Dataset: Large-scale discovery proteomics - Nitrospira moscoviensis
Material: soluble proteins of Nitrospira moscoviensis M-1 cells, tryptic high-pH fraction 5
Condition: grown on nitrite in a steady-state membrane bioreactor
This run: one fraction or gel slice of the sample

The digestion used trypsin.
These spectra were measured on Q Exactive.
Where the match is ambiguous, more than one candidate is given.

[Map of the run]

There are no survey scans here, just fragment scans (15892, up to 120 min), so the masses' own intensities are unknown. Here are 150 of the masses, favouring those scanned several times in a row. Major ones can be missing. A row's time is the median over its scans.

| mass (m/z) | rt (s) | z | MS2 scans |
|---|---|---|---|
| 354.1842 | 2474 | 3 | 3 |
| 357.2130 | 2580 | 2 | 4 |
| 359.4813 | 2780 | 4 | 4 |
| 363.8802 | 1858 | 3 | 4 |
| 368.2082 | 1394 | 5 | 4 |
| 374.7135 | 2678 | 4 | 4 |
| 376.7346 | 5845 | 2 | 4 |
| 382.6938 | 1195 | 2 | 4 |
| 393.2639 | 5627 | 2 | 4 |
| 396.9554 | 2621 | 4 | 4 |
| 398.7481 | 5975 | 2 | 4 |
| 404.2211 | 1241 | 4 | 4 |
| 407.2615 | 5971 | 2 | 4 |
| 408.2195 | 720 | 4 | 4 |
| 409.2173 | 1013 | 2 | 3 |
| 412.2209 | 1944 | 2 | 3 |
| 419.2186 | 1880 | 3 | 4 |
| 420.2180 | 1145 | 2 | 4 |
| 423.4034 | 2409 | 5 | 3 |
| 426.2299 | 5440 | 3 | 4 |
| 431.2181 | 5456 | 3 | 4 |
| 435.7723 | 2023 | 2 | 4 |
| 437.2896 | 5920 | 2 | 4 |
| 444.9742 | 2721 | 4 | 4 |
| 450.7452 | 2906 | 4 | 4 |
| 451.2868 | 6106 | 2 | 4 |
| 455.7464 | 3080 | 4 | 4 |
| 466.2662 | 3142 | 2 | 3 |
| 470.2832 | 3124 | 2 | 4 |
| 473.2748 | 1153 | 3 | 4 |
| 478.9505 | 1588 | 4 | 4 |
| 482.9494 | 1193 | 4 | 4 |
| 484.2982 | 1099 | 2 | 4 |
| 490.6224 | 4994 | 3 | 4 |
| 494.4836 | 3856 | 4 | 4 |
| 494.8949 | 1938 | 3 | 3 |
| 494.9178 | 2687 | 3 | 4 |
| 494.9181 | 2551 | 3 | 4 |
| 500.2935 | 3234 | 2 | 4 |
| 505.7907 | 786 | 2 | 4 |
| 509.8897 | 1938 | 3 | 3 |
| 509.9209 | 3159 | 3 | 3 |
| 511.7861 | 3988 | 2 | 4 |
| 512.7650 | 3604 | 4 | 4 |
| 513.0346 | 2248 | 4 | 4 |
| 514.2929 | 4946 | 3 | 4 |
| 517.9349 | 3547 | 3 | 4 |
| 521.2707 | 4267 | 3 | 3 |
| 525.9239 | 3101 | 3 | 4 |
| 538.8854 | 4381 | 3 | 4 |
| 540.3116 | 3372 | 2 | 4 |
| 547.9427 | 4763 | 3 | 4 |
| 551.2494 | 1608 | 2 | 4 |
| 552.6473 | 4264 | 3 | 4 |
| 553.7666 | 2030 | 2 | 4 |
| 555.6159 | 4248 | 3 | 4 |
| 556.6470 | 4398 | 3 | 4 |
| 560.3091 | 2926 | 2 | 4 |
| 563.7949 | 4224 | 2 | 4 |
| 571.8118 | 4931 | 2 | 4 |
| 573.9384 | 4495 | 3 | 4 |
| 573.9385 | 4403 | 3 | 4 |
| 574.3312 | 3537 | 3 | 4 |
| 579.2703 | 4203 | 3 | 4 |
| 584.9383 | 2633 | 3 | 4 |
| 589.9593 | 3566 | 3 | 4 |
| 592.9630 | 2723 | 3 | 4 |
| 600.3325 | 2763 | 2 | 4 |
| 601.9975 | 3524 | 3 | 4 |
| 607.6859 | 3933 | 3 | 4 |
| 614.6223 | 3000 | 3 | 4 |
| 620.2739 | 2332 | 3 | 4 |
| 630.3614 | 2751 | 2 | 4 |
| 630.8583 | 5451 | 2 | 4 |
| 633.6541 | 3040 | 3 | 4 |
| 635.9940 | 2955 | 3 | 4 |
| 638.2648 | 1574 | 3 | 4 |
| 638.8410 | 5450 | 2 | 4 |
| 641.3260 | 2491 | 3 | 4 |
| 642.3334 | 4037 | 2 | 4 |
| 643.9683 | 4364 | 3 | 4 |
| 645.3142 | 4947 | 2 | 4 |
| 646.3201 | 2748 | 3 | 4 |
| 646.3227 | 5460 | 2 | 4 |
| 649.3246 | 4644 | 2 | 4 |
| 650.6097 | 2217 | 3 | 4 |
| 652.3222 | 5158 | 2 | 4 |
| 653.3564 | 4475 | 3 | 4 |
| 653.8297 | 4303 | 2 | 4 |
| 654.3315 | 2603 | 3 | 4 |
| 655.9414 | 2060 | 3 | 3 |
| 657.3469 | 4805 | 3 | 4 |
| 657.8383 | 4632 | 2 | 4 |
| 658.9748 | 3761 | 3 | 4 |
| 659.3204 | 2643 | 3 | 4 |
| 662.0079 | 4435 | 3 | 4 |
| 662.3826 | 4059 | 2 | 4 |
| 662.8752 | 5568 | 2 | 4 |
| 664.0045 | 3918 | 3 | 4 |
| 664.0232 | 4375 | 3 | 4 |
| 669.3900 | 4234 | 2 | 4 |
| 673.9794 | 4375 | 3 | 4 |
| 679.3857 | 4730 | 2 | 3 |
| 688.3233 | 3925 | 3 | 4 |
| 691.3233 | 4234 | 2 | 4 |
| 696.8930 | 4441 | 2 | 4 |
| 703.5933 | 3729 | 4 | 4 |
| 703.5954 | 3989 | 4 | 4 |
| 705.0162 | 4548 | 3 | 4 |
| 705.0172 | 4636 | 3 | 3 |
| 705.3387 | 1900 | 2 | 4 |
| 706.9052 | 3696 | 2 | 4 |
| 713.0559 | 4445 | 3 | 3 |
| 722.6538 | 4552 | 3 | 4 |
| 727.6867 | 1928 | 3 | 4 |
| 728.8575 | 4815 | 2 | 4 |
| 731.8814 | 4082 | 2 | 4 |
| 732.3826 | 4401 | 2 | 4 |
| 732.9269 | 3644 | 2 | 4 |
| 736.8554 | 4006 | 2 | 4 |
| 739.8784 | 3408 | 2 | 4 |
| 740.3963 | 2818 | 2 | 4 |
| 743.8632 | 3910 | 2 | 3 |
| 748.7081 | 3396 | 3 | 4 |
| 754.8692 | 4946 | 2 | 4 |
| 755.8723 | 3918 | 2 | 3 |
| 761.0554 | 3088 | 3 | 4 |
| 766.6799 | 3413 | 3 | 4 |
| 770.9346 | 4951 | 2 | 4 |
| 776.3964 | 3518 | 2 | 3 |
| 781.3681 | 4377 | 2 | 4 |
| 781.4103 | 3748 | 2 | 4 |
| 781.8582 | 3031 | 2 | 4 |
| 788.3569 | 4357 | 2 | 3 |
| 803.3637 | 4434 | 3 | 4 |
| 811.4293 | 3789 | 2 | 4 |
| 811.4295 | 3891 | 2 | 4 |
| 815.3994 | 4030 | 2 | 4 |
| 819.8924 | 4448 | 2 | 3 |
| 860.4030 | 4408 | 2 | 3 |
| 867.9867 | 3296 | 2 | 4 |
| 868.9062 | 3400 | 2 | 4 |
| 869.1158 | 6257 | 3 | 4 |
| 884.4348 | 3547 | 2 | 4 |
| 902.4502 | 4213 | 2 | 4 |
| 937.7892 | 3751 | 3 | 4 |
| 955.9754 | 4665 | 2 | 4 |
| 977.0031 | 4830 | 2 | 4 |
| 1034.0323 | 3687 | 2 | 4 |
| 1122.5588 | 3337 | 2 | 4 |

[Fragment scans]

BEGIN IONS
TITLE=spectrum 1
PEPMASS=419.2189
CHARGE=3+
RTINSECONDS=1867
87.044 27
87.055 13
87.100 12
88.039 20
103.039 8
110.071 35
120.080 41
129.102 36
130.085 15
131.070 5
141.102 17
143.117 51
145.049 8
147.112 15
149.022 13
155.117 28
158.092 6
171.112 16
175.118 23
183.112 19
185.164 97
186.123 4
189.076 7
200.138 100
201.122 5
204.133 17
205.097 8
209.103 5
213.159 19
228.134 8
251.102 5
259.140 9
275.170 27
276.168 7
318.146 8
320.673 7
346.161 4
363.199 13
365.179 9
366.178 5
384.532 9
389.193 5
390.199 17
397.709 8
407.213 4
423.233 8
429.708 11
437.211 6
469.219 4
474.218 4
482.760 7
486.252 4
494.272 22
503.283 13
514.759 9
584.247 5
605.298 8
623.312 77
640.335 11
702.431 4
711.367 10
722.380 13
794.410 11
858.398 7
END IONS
Peaks accounted for:
- 87.055: a1
- 88.039: imm D
- 110.071: imm H
- 129.102: y1-H2O
- 130.085: y1-NH3
- 147.112: y1
- 186.123: y2-H2O
- 200.138: a2
- 204.133: y2
- 228.134: b2
- 275.170: y3
- 318.146: int GIM(ox)
- 320.673: y6^2
- 366.178: int HID
- 390.199: y4
- 397.709: y8-CH4SO^2
- 429.708: y8^2
- 437.211: int AHID
- 469.219: int IM(ox)AH
- 482.760: y10-CH4SO^2
- 486.252: y9^2
- 503.283: y5
- 514.759: y10^2
- 623.312: y6-NH3
- 640.335: y6
- 711.367: y7
- 794.410: y8-CH4SO
- 858.398: y8
Possible peptides:
1) NIGIM(ox)AHIDAGK (confidence 99%)

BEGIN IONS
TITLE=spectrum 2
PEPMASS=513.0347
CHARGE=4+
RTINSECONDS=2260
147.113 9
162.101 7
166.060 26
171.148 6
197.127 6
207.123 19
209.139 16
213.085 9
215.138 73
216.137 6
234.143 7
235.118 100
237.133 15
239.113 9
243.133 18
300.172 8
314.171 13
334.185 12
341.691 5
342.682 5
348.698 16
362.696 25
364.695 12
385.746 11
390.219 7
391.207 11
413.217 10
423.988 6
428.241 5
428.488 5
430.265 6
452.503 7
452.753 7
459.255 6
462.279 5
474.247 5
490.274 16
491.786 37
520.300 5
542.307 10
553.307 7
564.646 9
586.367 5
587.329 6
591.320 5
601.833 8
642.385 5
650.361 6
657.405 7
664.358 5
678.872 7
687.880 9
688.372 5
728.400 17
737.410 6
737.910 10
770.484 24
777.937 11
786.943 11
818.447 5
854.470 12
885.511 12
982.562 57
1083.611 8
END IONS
Peaks accounted for:
- 147.113: y1
- 197.127: int PV
- 207.123: y4-NH3^2
- 209.139: int HV-CO
- 213.085: int PD
- 215.138: a2
- 216.137: y2-H2O
- 234.143: y2
- 235.118: int PH
- 237.133: int HV
- 239.113: int HT
- 243.133: b2
- 334.185: int PHV
- 385.746: y7^2
- 391.207: int VGPH
- 428.241: y16^4
- 428.488: y16^4 iso1
- 430.265: y4
- 452.503: y17^4
- 452.753: y17^4 iso1
- 490.274: int PHVVG
- 491.786: y9^2
- 542.307: y10^2
- 553.307: int PDLAR
- 586.367: y5
- 587.329: int PHVVGP
- 601.833: y11-H2O^2
- 650.361: y12-H2O^2
- 657.405: y6
- 678.872: y13-H2O^2
- 687.880: y13^2
- 728.400: y14-H2O^2
- 737.410: y14^2
- 737.910: y14^2 iso1
- 770.484: y7
- 777.937: y15-H2O^2
- 786.943: y15^2
- 885.511: y8
- 982.562: y9
- 1083.611: y10
Possible peptides:
1) LEPHVVGPHTPDLARPVSK (confidence 99%)

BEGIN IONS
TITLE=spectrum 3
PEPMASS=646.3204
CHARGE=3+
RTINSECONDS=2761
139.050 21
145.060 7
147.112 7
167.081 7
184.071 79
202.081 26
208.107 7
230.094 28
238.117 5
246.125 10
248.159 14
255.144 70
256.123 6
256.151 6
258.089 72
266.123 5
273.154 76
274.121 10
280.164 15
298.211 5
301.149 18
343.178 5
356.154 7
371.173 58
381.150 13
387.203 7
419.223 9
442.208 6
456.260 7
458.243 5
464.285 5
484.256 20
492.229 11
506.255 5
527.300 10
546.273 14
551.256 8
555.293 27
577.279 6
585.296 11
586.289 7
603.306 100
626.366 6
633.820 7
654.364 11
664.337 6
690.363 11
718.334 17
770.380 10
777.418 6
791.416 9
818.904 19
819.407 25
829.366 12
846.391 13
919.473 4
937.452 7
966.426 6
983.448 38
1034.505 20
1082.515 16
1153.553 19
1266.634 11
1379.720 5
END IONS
Peaks accounted for:
- 145.060: b2
- 147.112: y1
- 184.071: b3-H2O
- 202.081: b3
- 230.094: int PC(cam)-CO
- 246.125: int C(cam)L-CO
- 248.159: y2
- 258.089: int PC(cam)
- 266.123: int HQ
- 273.154: a4
- 274.121: int C(cam)L
- 298.211: int LLA
- 301.149: b4
- 356.154: int PSGN
- 371.173: int PC(cam)L
- 381.150: int HQD
- 387.203: int C(cam)LL
- 419.223: y4
- 458.243: int C(cam)LLA
- 484.256: int PC(cam)LL
- 492.229: y9^2
- 506.255: y5
- 555.293: int PC(cam)LLA
- 577.279: y11^2
- 585.296: y6-H2O
- 603.306: y6
- 633.820: y12^2
- 654.364: int PC(cam)LLAV
- 690.363: y13^2
- 718.334: y7
- 770.380: y14^2
- 818.904: y15^2
- 819.407: y15^2 iso1
- 829.366: y8-NH3
- 846.391: y8
- 966.426: y9-NH3
- 983.448: y9
- 1082.515: y10
- 1153.553: y11
- 1266.634: y12
- 1379.720: y13
Possible peptides:
1) GSGVPC(cam)LLAVHQDPSGNTK (confidence 99%)

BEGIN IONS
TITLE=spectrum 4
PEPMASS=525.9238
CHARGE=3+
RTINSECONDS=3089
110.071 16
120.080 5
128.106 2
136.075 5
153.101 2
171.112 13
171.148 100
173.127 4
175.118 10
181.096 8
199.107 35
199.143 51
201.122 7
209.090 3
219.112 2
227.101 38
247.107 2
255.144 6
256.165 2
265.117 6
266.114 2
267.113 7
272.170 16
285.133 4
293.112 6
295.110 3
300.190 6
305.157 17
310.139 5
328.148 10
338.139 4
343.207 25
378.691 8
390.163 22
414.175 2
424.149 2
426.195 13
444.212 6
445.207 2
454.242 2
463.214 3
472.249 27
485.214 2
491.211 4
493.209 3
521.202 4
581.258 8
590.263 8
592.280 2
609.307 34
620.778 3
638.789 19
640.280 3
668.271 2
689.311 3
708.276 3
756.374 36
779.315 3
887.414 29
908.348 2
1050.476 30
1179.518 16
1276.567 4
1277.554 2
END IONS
Peaks accounted for:
- 110.071: imm H
- 120.080: imm F
- 136.075: imm Y
- 171.112: int TP-CO
- 171.148: a2
- 173.127: int VT-CO
- 175.118: y1
- 181.096: int TP-H2O
- 199.107: int TP
- 199.143: b2
- 201.122: int VT
- 209.090: int PE-H2O
- 227.101: int PE
- 255.144: y2-NH3
- 265.117: int EY-CO
- 267.113: int YM-CO
- 272.170: y2
- 285.133: int FH
- 293.112: int EY
- 295.110: int YM
- 300.190: b3
- 305.157: y5^2
- 310.139: int TPE-H2O
- 328.148: int TPE
- 343.207: y3
- 378.691: y6^2
- 390.163: int PEY
- 414.175: int FHE
- 424.149: int EYM
- 426.195: y10^3
- 444.212: y7^2
- 454.242: y4-H2O
- 472.249: y4
- 485.214: int FHEA
- 491.211: int TPEY
- 521.202: int PEYM
- 581.258: y9-H2O^2
- 590.263: y9^2
- 592.280: y5-NH3
- 609.307: y5
- 638.789: y10^2
- 668.271: int PEYMF
- 689.311: y11^2
- 756.374: y6
- 887.414: y7
- 1050.476: y8
- 1179.518: y9
- 1276.567: y10
Possible peptides:
1) VVTPEYMFHEAPR (confidence 99%)

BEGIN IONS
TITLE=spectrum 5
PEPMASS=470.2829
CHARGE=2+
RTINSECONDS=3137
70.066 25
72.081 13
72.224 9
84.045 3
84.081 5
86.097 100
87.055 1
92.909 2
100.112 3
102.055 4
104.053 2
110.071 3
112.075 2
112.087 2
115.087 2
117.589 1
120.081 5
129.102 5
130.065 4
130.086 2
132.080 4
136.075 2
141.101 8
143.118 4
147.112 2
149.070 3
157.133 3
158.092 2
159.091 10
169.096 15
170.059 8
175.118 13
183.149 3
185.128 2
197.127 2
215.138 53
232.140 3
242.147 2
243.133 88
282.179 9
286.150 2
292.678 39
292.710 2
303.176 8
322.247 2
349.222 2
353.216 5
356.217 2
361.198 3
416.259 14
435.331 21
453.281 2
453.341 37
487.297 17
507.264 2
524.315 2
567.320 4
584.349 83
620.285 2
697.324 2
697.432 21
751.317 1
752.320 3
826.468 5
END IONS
Peaks accounted for:
- 70.066: imm P
- 84.045: imm E-H2O
- 86.097: imm L/I
- 102.055: imm E
- 112.087: imm R-NH3
- 141.101: int PA-CO
- 157.133: int AI-CO
- 158.092: y1-NH3
- 169.096: int PA
- 175.118: y1
- 185.128: int AI
- 215.138: a2
- 232.140: y2
- 242.147: int IAG
- 243.133: b2
- 282.179: int LPA
- 286.150: y3-NH3
- 292.678: y6^2
- 303.176: y3
- 349.222: y7^2
- 353.216: int PAIA
- 356.217: b3
- 416.259: y4
- 487.297: y5
- 567.320: y6-NH3
- 584.349: y6
- 697.432: y7
- 826.468: y8
Possible peptides:
1) IELPAIAGR (confidence 99%)

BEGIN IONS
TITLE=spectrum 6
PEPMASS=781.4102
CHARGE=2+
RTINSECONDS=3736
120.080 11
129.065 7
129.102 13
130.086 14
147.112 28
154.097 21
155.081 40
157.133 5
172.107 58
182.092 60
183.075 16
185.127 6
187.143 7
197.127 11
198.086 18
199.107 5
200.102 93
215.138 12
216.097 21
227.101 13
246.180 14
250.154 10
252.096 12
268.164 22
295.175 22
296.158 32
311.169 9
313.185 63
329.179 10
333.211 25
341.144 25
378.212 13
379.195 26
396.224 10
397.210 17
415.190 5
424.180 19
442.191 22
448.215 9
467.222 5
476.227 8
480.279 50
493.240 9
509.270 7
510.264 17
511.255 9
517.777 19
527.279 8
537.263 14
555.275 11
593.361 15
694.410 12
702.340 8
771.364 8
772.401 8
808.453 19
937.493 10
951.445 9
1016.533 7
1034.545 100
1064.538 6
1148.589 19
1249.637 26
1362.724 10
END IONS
Peaks accounted for:
- 120.080: imm F
- 129.102: y1-H2O
- 130.086: y1-NH3
- 147.112: y1
- 157.133: int AI-CO
- 172.107: a2
- 182.092: b2-H2O
- 183.075: b2-NH3
- 185.127: int AI
- 187.143: int IT-CO
- 197.127: int IT-H2O
- 198.086: int TN-H2O
- 199.107: int PE-CO
- 200.102: b2
- 215.138: int IT
- 216.097: int TN
- 227.101: int PE
- 246.180: y2
- 295.175: b3-H2O
- 296.158: b3-NH3
- 311.169: int ITN-H2O
- 313.185: b3
- 329.179: int ITN
- 333.211: y3
- 341.144: int NPE
- 396.224: b4-H2O
- 397.210: b4-NH3
- 442.191: int TNPE
- 480.279: y4
- 510.264: b5-H2O
- 517.777: y9^2
- 555.275: int PENTI
- 593.361: y5
- 694.410: y6
- 702.340: int PENTIF
- 772.401: precursor-H2O^2
- 808.453: y7
- 937.493: y8
- 951.445: b9-H2O
- 1016.533: y9-H2O
- 1034.545: y9
- 1064.538: b10-H2O
- 1148.589: y10
- 1249.637: y11
- 1362.724: y12
Possible peptides:
1) QAITNPENTIFSVK (confidence 99%)

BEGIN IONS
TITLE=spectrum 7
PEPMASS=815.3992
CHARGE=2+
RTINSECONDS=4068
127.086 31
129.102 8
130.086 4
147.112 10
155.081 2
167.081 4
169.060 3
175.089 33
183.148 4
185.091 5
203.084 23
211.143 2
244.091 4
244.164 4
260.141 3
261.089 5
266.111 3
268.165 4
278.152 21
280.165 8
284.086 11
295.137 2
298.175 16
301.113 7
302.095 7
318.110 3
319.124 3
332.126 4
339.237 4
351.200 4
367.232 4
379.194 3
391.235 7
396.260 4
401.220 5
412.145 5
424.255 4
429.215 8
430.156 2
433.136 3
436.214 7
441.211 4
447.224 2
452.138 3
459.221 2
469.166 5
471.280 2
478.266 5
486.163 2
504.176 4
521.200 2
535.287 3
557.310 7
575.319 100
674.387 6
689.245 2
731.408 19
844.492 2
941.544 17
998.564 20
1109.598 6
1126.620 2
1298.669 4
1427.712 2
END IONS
Peaks accounted for:
- 127.086: int GP-CO
- 129.102: y1-H2O
- 130.086: y1-NH3
- 147.112: y1
- 155.081: int GP
- 167.081: int PS-H2O
- 175.089: a2
- 183.148: int PL-CO
- 185.091: int PS
- 203.084: b2
- 211.143: int PL
- 244.091: int DQ
- 260.141: y2-H2O
- 261.089: int ME
- 268.165: int GPL
- 278.152: y2
- 280.165: int PSI-H2O
- 284.086: int EGD-H2O
- 298.175: int PSI
- 301.113: int GDQ
- 302.095: int EGD
- 318.110: int MEG
- 332.126: b3
- 367.232: int PLGV
- 391.235: y3
- 429.215: int PSIM
- 430.156: int EGDQ
- 433.136: int MEGD
- 471.280: y9^2
- 478.266: y4
- 486.163: b5-H2O
- 504.176: b5
- 557.310: y5-H2O
- 575.319: y5
- 674.387: y6
- 731.408: y7
- 844.492: y8
- 941.544: y9
- 998.564: y10
- 1109.598: y11-NH3
- 1126.620: y11
- 1298.669: y13
- 1427.712: y14
Possible peptides:
1) AMEGDQGPLGVPSIMK (confidence 99%)

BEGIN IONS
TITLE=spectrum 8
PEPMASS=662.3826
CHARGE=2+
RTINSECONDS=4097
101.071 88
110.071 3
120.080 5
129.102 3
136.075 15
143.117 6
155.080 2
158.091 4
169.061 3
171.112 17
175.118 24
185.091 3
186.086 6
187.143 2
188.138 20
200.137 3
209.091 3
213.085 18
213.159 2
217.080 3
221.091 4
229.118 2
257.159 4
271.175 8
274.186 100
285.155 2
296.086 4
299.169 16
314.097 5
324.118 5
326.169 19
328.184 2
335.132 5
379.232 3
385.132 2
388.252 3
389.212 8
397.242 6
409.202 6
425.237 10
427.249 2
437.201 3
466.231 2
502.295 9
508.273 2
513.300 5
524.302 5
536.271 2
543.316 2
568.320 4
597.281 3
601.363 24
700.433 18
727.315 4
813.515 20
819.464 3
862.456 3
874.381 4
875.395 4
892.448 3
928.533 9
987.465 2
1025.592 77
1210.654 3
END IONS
Peaks accounted for:
- 101.071: imm Q
- 143.117: a2
- 158.091: y1-NH3
- 171.112: b2
- 175.118: y1
- 185.091: int PD-CO
- 186.086: int GQ
- 213.085: int PD
- 213.159: int LV
- 229.118: int DL
- 257.159: y2-NH3
- 271.175: a3
- 274.186: y2
- 299.169: b3
- 326.169: int PDL
- 328.184: int DLV
- 389.212: y3
- 425.237: int PDLV
- 427.249: int DLVV
- 502.295: y4
- 513.300: y9^2
- 524.302: int PDLVV
- 568.320: y10-H2O^2
- 601.363: y5
- 700.433: y6
- 813.515: y7
- 928.533: y8
- 1025.592: y9
Possible peptides:
1) LGQPDLVVIDVR (confidence 99%)

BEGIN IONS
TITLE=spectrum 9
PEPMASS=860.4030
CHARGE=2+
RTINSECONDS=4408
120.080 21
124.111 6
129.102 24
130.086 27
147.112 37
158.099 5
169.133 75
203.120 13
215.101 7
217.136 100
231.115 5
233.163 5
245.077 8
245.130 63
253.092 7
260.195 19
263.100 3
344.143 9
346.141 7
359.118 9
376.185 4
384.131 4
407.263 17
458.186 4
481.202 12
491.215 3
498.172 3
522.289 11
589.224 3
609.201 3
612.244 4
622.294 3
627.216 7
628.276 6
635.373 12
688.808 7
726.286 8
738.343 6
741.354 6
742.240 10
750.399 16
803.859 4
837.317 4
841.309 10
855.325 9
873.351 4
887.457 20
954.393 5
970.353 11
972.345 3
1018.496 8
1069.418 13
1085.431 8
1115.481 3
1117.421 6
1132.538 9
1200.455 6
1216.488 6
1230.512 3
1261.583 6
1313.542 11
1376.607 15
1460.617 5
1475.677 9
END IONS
Peaks accounted for:
- 120.080: imm F
- 129.102: y1-H2O
- 130.086: y1-NH3
- 147.112: y1
- 203.120: int MV-CO
- 215.101: int VD
- 217.136: a2
- 231.115: int MV
- 245.077: int DE
- 245.130: b2
- 253.092: int HD
- 260.195: y2
- 263.100: int DF
- 344.143: int VDE
- 346.141: int MVD
- 359.118: int DEN
- 376.185: int IDF
- 384.131: int MHD
- 407.263: y3
- 458.186: int VDEN
- 481.202: int HDID
- 498.172: int NMHD
- 522.289: y4
- 622.294: y10-H2O^2
- 635.373: y5
- 688.808: y11^2
- 738.343: y12^2
- 750.399: y6
- 803.859: y13^2
- 887.457: y7
- 1018.496: y8
- 1085.431: b9
- 1132.538: y9
- 1261.583: y10
- 1313.542: b11
- 1376.607: y11
- 1460.617: b12
- 1475.677: y12
Possible peptides:
1) IMVDENMHDIDFLK (confidence 99%)

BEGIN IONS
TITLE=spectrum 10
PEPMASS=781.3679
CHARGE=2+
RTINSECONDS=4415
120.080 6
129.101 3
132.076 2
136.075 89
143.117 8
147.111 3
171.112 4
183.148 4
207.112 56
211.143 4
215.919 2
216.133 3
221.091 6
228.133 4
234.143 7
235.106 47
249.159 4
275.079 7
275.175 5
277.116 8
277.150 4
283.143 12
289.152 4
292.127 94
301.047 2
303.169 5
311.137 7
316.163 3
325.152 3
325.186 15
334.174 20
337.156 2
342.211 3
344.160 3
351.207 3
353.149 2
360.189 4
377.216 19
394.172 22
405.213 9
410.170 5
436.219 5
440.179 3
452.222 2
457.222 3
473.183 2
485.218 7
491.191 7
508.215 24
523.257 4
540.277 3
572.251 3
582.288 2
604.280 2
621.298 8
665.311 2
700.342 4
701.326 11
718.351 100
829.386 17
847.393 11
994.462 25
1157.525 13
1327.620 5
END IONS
Peaks accounted for:
- 120.080: imm F
- 129.101: y1-H2O
- 136.075: imm Y
- 143.117: int GL-CO
- 147.111: y1
- 171.112: int GL
- 183.148: int PL-CO
- 207.112: a2
- 211.143: int PL
- 216.133: y2-H2O
- 221.091: int YG
- 228.133: int LN
- 234.143: y2
- 235.106: b2
- 275.079: int NC(cam)
- 277.116: int FE
- 283.143: int YF-CO
- 292.127: b3
- 311.137: int YF
- 325.186: int PLN
- 334.174: int YGL
- 377.216: a4
- 394.172: y3
- 405.213: b4
- 440.179: int YFE
- 485.218: int PLNC(cam)
- 491.191: y4-NH3
- 508.215: y4
- 621.298: y5
- 700.342: y6-H2O
- 701.326: y6-NH3
- 718.351: y6
- 829.386: y7-H2O
- 847.393: y7
- 994.462: y8
- 1157.525: y9
- 1327.620: y11
Possible peptides:
1) AYGLYFEPLNC(cam)SK (confidence 99%)

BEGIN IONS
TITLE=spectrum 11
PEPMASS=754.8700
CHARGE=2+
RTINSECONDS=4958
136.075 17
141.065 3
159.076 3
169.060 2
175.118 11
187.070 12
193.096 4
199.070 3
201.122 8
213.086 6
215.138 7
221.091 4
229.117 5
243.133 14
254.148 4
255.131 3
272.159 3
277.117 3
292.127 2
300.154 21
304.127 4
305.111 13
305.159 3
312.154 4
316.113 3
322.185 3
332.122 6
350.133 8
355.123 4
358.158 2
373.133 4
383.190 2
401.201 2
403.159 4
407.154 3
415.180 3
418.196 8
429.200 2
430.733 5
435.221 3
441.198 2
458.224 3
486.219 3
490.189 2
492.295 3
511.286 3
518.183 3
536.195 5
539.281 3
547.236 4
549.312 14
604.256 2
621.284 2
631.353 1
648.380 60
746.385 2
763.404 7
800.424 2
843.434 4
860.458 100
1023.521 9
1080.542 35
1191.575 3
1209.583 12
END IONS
Peaks accounted for:
- 136.075: imm Y
- 159.076: a2
- 169.060: b2-H2O
- 175.118: y1
- 187.070: b2
- 193.096: int GY-CO
- 201.122: int DI-CO
- 213.086: int PD
- 215.138: int IE-CO
- 221.091: int GY
- 229.117: int DI
- 243.133: int IE
- 272.159: a3
- 300.154: b3
- 305.159: y2-NH3
- 312.154: int PDV
- 322.185: y2
- 332.122: int EGY-H2O
- 350.133: int EGY
- 358.158: int DIE
- 401.201: a4
- 415.180: int DIEG
- 429.200: b4
- 430.733: y8^2
- 458.224: a5
- 486.219: b5
- 492.295: y4
- 539.281: int PDVGGL
- 549.312: y5
- 631.353: y6-NH3
- 648.380: y6
- 746.385: y7-NH3
- 763.404: y7
- 843.434: y8-NH3
- 860.458: y8
- 1023.521: y9
- 1080.542: y10
- 1191.575: y11-H2O
- 1209.583: y11
Possible peptides:
1) ADIEGYPDVGGLFR (confidence 99%)

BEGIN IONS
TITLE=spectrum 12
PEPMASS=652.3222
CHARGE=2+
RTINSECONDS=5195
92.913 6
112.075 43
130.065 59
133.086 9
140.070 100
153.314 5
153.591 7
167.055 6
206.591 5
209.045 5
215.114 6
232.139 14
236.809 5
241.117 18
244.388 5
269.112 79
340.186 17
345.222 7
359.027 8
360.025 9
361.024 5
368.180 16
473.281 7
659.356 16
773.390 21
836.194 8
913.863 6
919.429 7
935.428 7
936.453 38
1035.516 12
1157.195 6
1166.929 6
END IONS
Peaks accounted for:
- 112.075: a1
- 140.070: b1
- 215.114: y2-NH3
- 232.139: y2
- 241.117: a2
- 269.112: b2
- 340.186: a3
- 345.222: y3
- 368.180: b3
- 473.281: y4
- 659.356: y5
- 773.390: y6
- 919.429: y7-NH3
- 936.453: y7
- 1035.516: y8
Possible peptides:
1) (ac)-PEVYNWQLGR (confidence 99%)

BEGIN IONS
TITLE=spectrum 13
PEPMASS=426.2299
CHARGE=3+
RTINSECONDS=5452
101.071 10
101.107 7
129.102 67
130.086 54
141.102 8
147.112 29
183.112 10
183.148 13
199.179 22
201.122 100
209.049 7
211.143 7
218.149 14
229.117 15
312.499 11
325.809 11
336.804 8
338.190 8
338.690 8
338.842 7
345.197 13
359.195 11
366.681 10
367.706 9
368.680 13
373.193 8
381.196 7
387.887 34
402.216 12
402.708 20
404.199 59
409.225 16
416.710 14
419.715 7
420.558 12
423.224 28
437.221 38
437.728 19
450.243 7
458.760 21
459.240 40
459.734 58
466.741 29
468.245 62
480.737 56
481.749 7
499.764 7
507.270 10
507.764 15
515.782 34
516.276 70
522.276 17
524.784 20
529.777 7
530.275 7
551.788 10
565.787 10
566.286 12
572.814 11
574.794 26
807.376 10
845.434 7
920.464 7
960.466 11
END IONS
Peaks accounted for:
- 101.071: imm Q
- 101.107: imm K
- 129.102: y1-H2O
- 130.086: y1-NH3
- 147.112: y1
- 183.148: int LP-CO
- 201.122: a2
- 211.143: int LP
- 218.149: y2
- 229.117: b2
- 312.499: y8^3
- 387.887: y10^3
- 419.715: y7^2
- 420.558: precursor-NH3^3
- 459.240: y8-H2O^2
- 459.734: y8-NH3^2
- 468.245: y8^2
- 515.782: y9-H2O^2
- 516.276: y9-NH3^2
- 524.784: y9^2
- 572.814: y10-NH3^2
- 960.466: b8
Possible peptides:
1) DLLPILEQVAK with a calcium ion in place of two protons (+37.947 Da) (unlocalised) (confidence 90%)

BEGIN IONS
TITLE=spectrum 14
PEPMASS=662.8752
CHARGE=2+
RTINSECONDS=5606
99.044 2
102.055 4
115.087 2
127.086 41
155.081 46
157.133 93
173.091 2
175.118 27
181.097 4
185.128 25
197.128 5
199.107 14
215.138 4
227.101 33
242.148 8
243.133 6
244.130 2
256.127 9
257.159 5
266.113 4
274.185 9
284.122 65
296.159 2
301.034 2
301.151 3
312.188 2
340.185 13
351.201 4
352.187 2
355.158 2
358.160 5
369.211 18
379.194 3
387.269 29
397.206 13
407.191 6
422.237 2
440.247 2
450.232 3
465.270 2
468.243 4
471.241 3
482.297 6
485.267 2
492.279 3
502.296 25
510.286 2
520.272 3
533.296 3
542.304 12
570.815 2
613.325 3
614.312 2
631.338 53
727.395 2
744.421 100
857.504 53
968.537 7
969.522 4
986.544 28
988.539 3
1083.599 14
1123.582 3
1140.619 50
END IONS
Peaks accounted for:
- 102.055: imm E
- 127.086: int GP-CO
- 155.081: int GP
- 157.133: a2
- 175.118: y1
- 185.128: b2
- 199.107: int PE-CO
- 215.138: int EI-CO
- 227.101: int PE
- 242.148: b3
- 243.133: int EI
- 257.159: y2-NH3
- 266.113: int GPE-H2O
- 274.185: y2
- 284.122: int GPE
- 340.185: int PEI
- 358.160: int LED
- 387.269: y3
- 397.206: int IGPE
- 440.247: a5
- 450.232: b5-H2O
- 468.243: b5
- 471.241: int ILED
- 485.267: y4-NH3
- 502.296: y4
- 533.296: y9-H2O^2
- 542.304: y9^2
- 570.815: y10^2
- 613.325: y5-H2O
- 614.312: y5-NH3
- 631.338: y5
- 727.395: y6-NH3
- 744.421: y6
- 857.504: y7
- 968.537: y8-H2O
- 969.522: y8-NH3
- 986.544: y8
- 1083.599: y9
- 1140.619: y10
Possible peptides:
1) AIGPEILEDLVR (confidence 99%)

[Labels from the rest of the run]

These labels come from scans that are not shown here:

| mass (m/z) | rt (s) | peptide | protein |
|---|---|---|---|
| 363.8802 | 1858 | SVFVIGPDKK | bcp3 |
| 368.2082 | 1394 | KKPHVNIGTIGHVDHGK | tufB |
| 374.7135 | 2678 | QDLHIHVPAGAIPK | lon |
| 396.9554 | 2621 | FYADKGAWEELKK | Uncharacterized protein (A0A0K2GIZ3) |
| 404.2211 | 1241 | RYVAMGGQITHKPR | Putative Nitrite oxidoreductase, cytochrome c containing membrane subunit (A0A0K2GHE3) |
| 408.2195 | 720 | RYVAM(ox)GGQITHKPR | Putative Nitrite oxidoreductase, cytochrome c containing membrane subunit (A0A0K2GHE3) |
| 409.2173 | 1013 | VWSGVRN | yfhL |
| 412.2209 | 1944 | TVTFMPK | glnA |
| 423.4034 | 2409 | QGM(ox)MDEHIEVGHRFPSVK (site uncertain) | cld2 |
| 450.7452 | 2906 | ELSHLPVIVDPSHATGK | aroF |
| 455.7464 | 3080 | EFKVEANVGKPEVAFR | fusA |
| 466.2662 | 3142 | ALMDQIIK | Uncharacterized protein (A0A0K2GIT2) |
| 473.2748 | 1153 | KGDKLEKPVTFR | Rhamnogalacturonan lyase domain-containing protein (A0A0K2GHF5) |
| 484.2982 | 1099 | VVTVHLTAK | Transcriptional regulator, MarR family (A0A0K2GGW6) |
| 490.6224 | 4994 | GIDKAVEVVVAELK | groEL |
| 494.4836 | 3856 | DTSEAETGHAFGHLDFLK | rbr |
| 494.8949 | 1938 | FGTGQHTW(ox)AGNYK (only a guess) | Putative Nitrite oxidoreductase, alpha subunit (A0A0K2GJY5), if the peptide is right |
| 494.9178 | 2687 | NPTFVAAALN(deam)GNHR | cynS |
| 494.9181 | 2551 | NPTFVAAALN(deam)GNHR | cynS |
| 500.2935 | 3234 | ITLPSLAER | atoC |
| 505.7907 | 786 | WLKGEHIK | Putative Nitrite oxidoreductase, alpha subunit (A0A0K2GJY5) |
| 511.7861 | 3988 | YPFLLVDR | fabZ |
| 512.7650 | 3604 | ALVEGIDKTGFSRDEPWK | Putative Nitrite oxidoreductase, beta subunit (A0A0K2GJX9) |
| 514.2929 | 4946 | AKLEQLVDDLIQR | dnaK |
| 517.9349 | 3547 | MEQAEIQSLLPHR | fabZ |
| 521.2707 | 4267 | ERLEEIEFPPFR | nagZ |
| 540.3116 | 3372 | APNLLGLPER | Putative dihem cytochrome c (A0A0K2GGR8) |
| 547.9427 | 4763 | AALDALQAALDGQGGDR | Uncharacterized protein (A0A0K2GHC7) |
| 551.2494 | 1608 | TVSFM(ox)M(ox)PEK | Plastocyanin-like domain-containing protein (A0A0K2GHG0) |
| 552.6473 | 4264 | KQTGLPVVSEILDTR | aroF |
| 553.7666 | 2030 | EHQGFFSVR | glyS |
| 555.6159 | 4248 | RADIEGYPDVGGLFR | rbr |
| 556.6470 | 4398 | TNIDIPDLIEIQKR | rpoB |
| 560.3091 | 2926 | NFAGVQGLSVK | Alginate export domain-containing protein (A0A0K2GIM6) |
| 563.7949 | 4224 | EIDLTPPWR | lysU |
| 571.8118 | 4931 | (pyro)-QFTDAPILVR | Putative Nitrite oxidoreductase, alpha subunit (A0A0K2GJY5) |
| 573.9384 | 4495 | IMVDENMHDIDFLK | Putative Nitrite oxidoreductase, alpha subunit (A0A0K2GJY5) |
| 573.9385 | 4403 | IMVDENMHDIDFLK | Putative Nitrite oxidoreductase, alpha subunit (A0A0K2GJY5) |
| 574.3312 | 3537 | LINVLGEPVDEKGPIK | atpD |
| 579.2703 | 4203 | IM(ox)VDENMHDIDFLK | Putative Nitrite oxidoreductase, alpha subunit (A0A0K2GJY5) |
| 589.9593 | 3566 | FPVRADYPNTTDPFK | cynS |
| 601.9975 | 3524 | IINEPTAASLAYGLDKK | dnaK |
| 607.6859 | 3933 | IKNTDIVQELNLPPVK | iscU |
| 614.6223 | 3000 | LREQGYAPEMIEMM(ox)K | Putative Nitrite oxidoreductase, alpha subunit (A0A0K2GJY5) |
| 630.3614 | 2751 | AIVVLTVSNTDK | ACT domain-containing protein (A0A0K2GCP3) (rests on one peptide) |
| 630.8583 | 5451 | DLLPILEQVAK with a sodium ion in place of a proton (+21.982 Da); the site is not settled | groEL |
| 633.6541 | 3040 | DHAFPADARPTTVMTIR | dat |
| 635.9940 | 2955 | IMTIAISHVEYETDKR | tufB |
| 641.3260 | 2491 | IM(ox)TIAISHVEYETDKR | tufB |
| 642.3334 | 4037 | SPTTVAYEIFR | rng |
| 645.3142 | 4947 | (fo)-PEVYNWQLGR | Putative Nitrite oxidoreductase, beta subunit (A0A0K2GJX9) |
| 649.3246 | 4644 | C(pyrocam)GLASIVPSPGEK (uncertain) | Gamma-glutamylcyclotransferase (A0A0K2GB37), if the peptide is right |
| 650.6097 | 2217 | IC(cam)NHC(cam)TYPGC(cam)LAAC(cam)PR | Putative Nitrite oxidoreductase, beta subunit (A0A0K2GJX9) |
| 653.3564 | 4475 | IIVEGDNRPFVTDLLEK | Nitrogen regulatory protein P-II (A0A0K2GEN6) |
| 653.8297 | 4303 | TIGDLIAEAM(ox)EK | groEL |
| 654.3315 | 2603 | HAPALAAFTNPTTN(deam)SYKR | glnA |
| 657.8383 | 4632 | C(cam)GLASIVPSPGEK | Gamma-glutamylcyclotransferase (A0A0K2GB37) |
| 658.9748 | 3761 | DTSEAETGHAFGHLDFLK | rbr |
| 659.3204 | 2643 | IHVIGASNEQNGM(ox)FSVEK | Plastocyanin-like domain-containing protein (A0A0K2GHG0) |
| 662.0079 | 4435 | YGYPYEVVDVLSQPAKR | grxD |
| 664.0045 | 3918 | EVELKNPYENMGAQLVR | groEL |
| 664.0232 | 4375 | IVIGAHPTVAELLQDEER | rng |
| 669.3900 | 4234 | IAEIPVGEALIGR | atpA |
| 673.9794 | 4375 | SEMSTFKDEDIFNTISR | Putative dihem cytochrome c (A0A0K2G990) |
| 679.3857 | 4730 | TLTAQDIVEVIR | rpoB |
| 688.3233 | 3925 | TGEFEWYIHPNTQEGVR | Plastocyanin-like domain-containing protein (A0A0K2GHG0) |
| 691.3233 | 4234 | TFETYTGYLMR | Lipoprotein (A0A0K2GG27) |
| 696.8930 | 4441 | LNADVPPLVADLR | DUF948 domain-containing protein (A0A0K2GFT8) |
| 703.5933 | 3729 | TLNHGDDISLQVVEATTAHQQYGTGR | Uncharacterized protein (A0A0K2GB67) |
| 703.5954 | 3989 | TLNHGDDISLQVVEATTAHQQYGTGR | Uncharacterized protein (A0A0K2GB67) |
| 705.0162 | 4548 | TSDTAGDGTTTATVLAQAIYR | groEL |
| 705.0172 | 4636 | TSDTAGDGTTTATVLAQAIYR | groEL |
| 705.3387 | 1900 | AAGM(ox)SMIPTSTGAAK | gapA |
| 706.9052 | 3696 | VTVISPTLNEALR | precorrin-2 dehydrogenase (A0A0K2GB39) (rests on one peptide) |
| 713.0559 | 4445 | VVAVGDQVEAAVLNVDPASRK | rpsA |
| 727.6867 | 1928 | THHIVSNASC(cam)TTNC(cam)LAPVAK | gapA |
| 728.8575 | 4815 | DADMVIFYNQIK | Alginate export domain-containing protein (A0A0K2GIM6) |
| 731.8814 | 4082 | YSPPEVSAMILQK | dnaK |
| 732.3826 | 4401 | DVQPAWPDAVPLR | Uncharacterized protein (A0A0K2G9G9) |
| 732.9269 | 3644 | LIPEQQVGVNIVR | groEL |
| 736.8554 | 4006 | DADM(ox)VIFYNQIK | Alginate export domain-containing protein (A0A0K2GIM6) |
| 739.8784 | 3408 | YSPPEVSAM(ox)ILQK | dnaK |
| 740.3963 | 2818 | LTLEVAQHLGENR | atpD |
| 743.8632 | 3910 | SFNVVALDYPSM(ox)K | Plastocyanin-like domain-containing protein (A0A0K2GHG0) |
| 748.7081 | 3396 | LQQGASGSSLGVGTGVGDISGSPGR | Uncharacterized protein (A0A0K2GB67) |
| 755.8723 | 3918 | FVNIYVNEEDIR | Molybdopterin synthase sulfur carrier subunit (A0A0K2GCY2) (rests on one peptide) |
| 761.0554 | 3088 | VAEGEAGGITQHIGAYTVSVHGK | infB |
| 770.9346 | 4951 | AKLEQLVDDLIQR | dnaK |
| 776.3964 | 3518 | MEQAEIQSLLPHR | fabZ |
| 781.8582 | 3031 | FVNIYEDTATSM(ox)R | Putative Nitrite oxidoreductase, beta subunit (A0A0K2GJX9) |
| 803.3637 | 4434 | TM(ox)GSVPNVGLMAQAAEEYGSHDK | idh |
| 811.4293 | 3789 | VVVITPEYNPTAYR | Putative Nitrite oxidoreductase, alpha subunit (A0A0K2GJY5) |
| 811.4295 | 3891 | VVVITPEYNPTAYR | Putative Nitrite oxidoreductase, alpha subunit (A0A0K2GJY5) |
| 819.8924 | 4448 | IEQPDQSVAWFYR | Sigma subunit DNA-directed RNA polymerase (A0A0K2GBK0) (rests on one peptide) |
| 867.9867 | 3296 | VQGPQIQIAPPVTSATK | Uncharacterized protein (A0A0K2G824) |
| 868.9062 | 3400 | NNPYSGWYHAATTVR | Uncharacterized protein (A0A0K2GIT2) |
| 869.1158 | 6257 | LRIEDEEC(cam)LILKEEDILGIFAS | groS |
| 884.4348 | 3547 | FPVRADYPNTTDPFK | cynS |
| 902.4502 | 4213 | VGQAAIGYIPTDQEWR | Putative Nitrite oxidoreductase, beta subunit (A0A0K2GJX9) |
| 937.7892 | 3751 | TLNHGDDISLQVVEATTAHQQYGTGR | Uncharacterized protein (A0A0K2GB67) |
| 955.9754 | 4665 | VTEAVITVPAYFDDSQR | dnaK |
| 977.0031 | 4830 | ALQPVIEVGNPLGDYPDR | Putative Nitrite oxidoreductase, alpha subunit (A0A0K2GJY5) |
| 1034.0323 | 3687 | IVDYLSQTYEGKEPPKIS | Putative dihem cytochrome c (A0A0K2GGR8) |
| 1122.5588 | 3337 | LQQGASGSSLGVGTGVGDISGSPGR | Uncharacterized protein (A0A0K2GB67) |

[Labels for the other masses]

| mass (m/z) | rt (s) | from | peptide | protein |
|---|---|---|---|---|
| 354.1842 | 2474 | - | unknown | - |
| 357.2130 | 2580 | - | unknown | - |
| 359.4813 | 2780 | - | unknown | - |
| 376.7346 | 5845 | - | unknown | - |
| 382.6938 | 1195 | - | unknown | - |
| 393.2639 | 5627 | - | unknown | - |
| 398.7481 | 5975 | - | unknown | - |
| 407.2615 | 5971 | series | probably a PEG-type polymer or detergent, in a series with steps of C2H4O | - |
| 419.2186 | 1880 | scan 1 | NIGIM(ox)AHIDAGK | fusA |
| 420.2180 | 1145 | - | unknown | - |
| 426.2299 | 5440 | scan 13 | DLLPILEQVAK, carrying a calcium ion in place of two protons (+37.947 Da) at an undetermined site | groEL |
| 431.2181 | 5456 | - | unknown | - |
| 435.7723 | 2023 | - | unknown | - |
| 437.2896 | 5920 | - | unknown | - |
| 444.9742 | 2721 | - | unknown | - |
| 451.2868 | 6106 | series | probably a PEG-type polymer or detergent, in a series with steps of C2H4O | - |
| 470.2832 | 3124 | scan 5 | IELPAIAGR | Outer membrane protein assembly factor BamA (A0A0K2GH52) |
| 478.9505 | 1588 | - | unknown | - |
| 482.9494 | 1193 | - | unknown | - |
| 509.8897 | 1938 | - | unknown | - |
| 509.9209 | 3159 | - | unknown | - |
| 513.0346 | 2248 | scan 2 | LEPHVVGPHTPDLARPVSK | acnA |
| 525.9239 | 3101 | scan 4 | VVTPEYMFHEAPR | forA |
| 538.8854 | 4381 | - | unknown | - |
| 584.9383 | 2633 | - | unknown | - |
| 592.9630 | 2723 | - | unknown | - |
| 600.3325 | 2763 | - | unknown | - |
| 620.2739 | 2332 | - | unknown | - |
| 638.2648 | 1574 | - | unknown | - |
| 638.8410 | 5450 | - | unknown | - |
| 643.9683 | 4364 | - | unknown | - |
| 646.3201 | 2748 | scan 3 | GSGVPC(cam)LLAVHQDPSGNTK | ilvC |
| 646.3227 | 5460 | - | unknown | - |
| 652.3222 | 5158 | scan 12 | (ac)-PEVYNWQLGR | Putative Nitrite oxidoreductase, beta subunit (A0A0K2GJX9) |
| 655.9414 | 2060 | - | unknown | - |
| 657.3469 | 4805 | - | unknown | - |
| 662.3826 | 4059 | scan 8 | LGQPDLVVIDVR | Sulfurtransferase (A0A0K2GGM9) |
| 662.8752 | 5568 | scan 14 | AIGPEILEDLVR | Putative dCTP deaminase (A0A0K2GHR9) |
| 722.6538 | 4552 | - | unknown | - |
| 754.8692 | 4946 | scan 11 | ADIEGYPDVGGLFR | rbr |
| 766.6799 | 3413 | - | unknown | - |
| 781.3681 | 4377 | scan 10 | AYGLYFEPLNC(cam)SK | bcp2 |
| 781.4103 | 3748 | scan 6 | QAITNPENTIFSVK | dnaK |
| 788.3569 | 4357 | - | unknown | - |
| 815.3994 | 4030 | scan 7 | AMEGDQGPLGVPSIMK | tufB |
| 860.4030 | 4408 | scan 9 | IMVDENMHDIDFLK | Putative Nitrite oxidoreductase, alpha subunit (A0A0K2GJY5) |

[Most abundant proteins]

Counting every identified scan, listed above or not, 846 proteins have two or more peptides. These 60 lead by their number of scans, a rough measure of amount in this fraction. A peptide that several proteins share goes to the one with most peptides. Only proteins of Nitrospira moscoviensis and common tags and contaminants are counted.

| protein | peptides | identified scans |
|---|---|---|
| Chaperonin GroEL (groEL, A0A0K2G9S5) | 60 | 242 |
| Putative Nitrite oxidoreductase, alpha subunit (NITMOv2_4538, A0A0K2GJY5) | 67 | 231 |
| Putative Nitrite oxidoreductase, beta subunit (NITMOv2_4533, A0A0K2GJX9) | 27 | 134 |
| Plastocyanin-like domain-containing protein (NITMOv2_3660, A0A0K2GHG0) | 40 | 130 |
| Chaperone protein DnaK (dnaK, A0A0K2GDF1) | 24 | 95 |
| Elongation factor Tu (tufB, A0A0K2G9S8) | 16 | 82 |
| Putative Nitrite oxidoreductase, cytochrome c containing membrane subunit (NITMOv2_3640, A0A0K2GHE3) | 16 | 69 |
| Aconitate hydratase A (acnA, A0A0K2G845) | 21 | 64 |
| Uncharacterized protein (NITMOv2_1768, A0A0K2GB67) | 10 | 64 |
| Peroxiredoxin (bcp3, A0A0K2GCR5) | 20 | 55 |
| DNA-directed RNA polymerase subunit beta (rpoB, A0A0K2GAJ6) | 21 | 50 |
| Isocitrate dehydrogenase [NADP] (idh, A0A0K2G8E9) | 17 | 49 |
| ATP synthase subunit beta (atpD, A0A0K2G7Z8) | 12 | 49 |
| DNA-directed RNA polymerase subunit beta' (rpoC, A0A0K2G9J9) | 27 | 48 |
| Glutamine synthetase (glnA, A0A0K2G9R8) | 20 | 46 |
| Putative dihem cytochrome c (NITMOv2_3642, A0A0K2GGR8) | 12 | 46 |
| Peroxiredoxin (bcp2, A0A0K2GIB3) | 9 | 46 |
| Rubrerythrin (rbr, A0A0K2GJA4) | 8 | 45 |
| Cyanate hydratase (cynS, A0A0K2GAS4) | 10 | 44 |
| Alginate export domain-containing protein (NITMOv2_4425, A0A0K2GIM6) | 13 | 43 |
| Uncharacterized protein (NITMOv2_4476, A0A0K2GIT2) | 5 | 38 |
| Elongation factor G (fusA, A0A0K2G9I2) | 13 | 34 |
| Trigger factor (tig, A0A0K2G6S9) | 7 | 30 |
| Putative dCTP deaminase (NITMOv2_3786, A0A0K2GHR9) | 9 | 29 |
| Pyruvate, phosphate dikinase (ppdK, A0A0K2GF53) | 16 | 28 |
| Uncharacterized protein (NITMOv2_4475, A0A0K2GIZ3) | 9 | 28 |
| Pyruvate:ferredoxin oxidoreductase alpha subunit (forA, A0A0K2G835) | 8 | 28 |
| Rhamnogalacturonan lyase domain-containing protein (NITMOv2_3655, A0A0K2GHF5) | 9 | 27 |
| Cell shape-determining protein MreB (mreB, A0A0K2G8L5) | 13 | 26 |
| Small ribosomal subunit protein uS2 (rpsB, A0A0K2GB56) | 9 | 26 |
| Putative dihem cytochrome c (NITMOv2_0741, A0A0K2G990) | 7 | 26 |
| Succinate--CoA ligase [ADP-forming] subunit alpha (sucD, A0A0K2G850) | 11 | 24 |
| Bacterioferritin (bfrB, A0A0K2G8K8) | 8 | 24 |
| 3-hydroxyacyl-[acyl-carrier-protein] dehydratase FabZ (fabZ, A0A0K2GGH0) | 5 | 24 |
| Uncharacterized protein (NITMOv2_4591, A0A0K2GJ39) | 11 | 23 |
| ATP citrate lyase, alpha subunit (aclA, A0A0K2G940) | 10 | 23 |
| thioredoxin-dependent peroxiredoxin (bcp, A0A0K2GAH9) | 8 | 23 |
| RNA polymerase sigma factor SigA (rpoD, A0A0K2G9K6) | 13 | 22 |
| Putative NiFe hydrogenase large subunit (NITMOv2_1640, A0A088NAA0) | 9 | 22 |
| ATP-citrate lyase, beta subunit (aclB, A0A0K2G827) | 9 | 22 |
| Large ribosomal subunit protein uL3 (rplC, A0A0K2G9U3) | 9 | 22 |
| Multifunctional fusion protein (rplJL, A0A0K2G9H7) | 8 | 22 |
| Putative NADH-quinone oxidoreductase, subunit G (NITMOv2_0163, A0A0K2G6N0) | 13 | 21 |
| Bifunctional purine biosynthesis protein PurH (purH, A0A0K2GBZ2) | 13 | 21 |
| Threonine synthase (thrC, A0A0K2GD70) | 9 | 21 |
| ABC transporter, ATP-binding protein NrtD (NITMOv2_1273, A0A0K2G9Q5) | 9 | 21 |
| Ribonuclease G (rng, A0A0K2G8M1) | 6 | 21 |
| Glyceraldehyde-3-phosphate dehydrogenase (gapA, A0A0K2G8Y1) | 5 | 21 |
| Glycine--tRNA ligase beta subunit (glyS, A0A0K2GG37) | 10 | 20 |
| Co-chaperonin GroES (groS, A0A0K2GAU8) | 9 | 20 |
| DNA-directed RNA polymerase subunit alpha (rpoA, A0A0K2G9L2) | 6 | 20 |
| CBS domain-containing protein (NITMOv2_1775, A0A0K2GB69) | 6 | 20 |
| Putative RNA-binding protein RbpA (rbpA, A0A0K2GGK5) | 5 | 20 |
| Cytochrome ubiquinol oxidase subunit I (NITMOv2_3643, A0A0K2GGF2) | 4 | 20 |
| Small ribosomal subunit protein bS1 (rpsA, A0A0K2G782) | 9 | 19 |
| 3-isopropylmalate dehydratase large subunit (leuC, A0A0K2GK01) | 8 | 19 |
| 3-isopropylmalate dehydrogenase (leuB, A0A0K2G8M7) | 8 | 19 |
| Large ribosomal subunit protein uL4 (rplD, A0A0K2G9L7) | 8 | 19 |
| 2-oxoacid:ferredoxin oxidoreductase, beta subunit (forB, A0A0K2G8D4) | 5 | 19 |
| Lipoprotein (NITMOv2_3178, A0A0K2GG27) | 4 | 19 |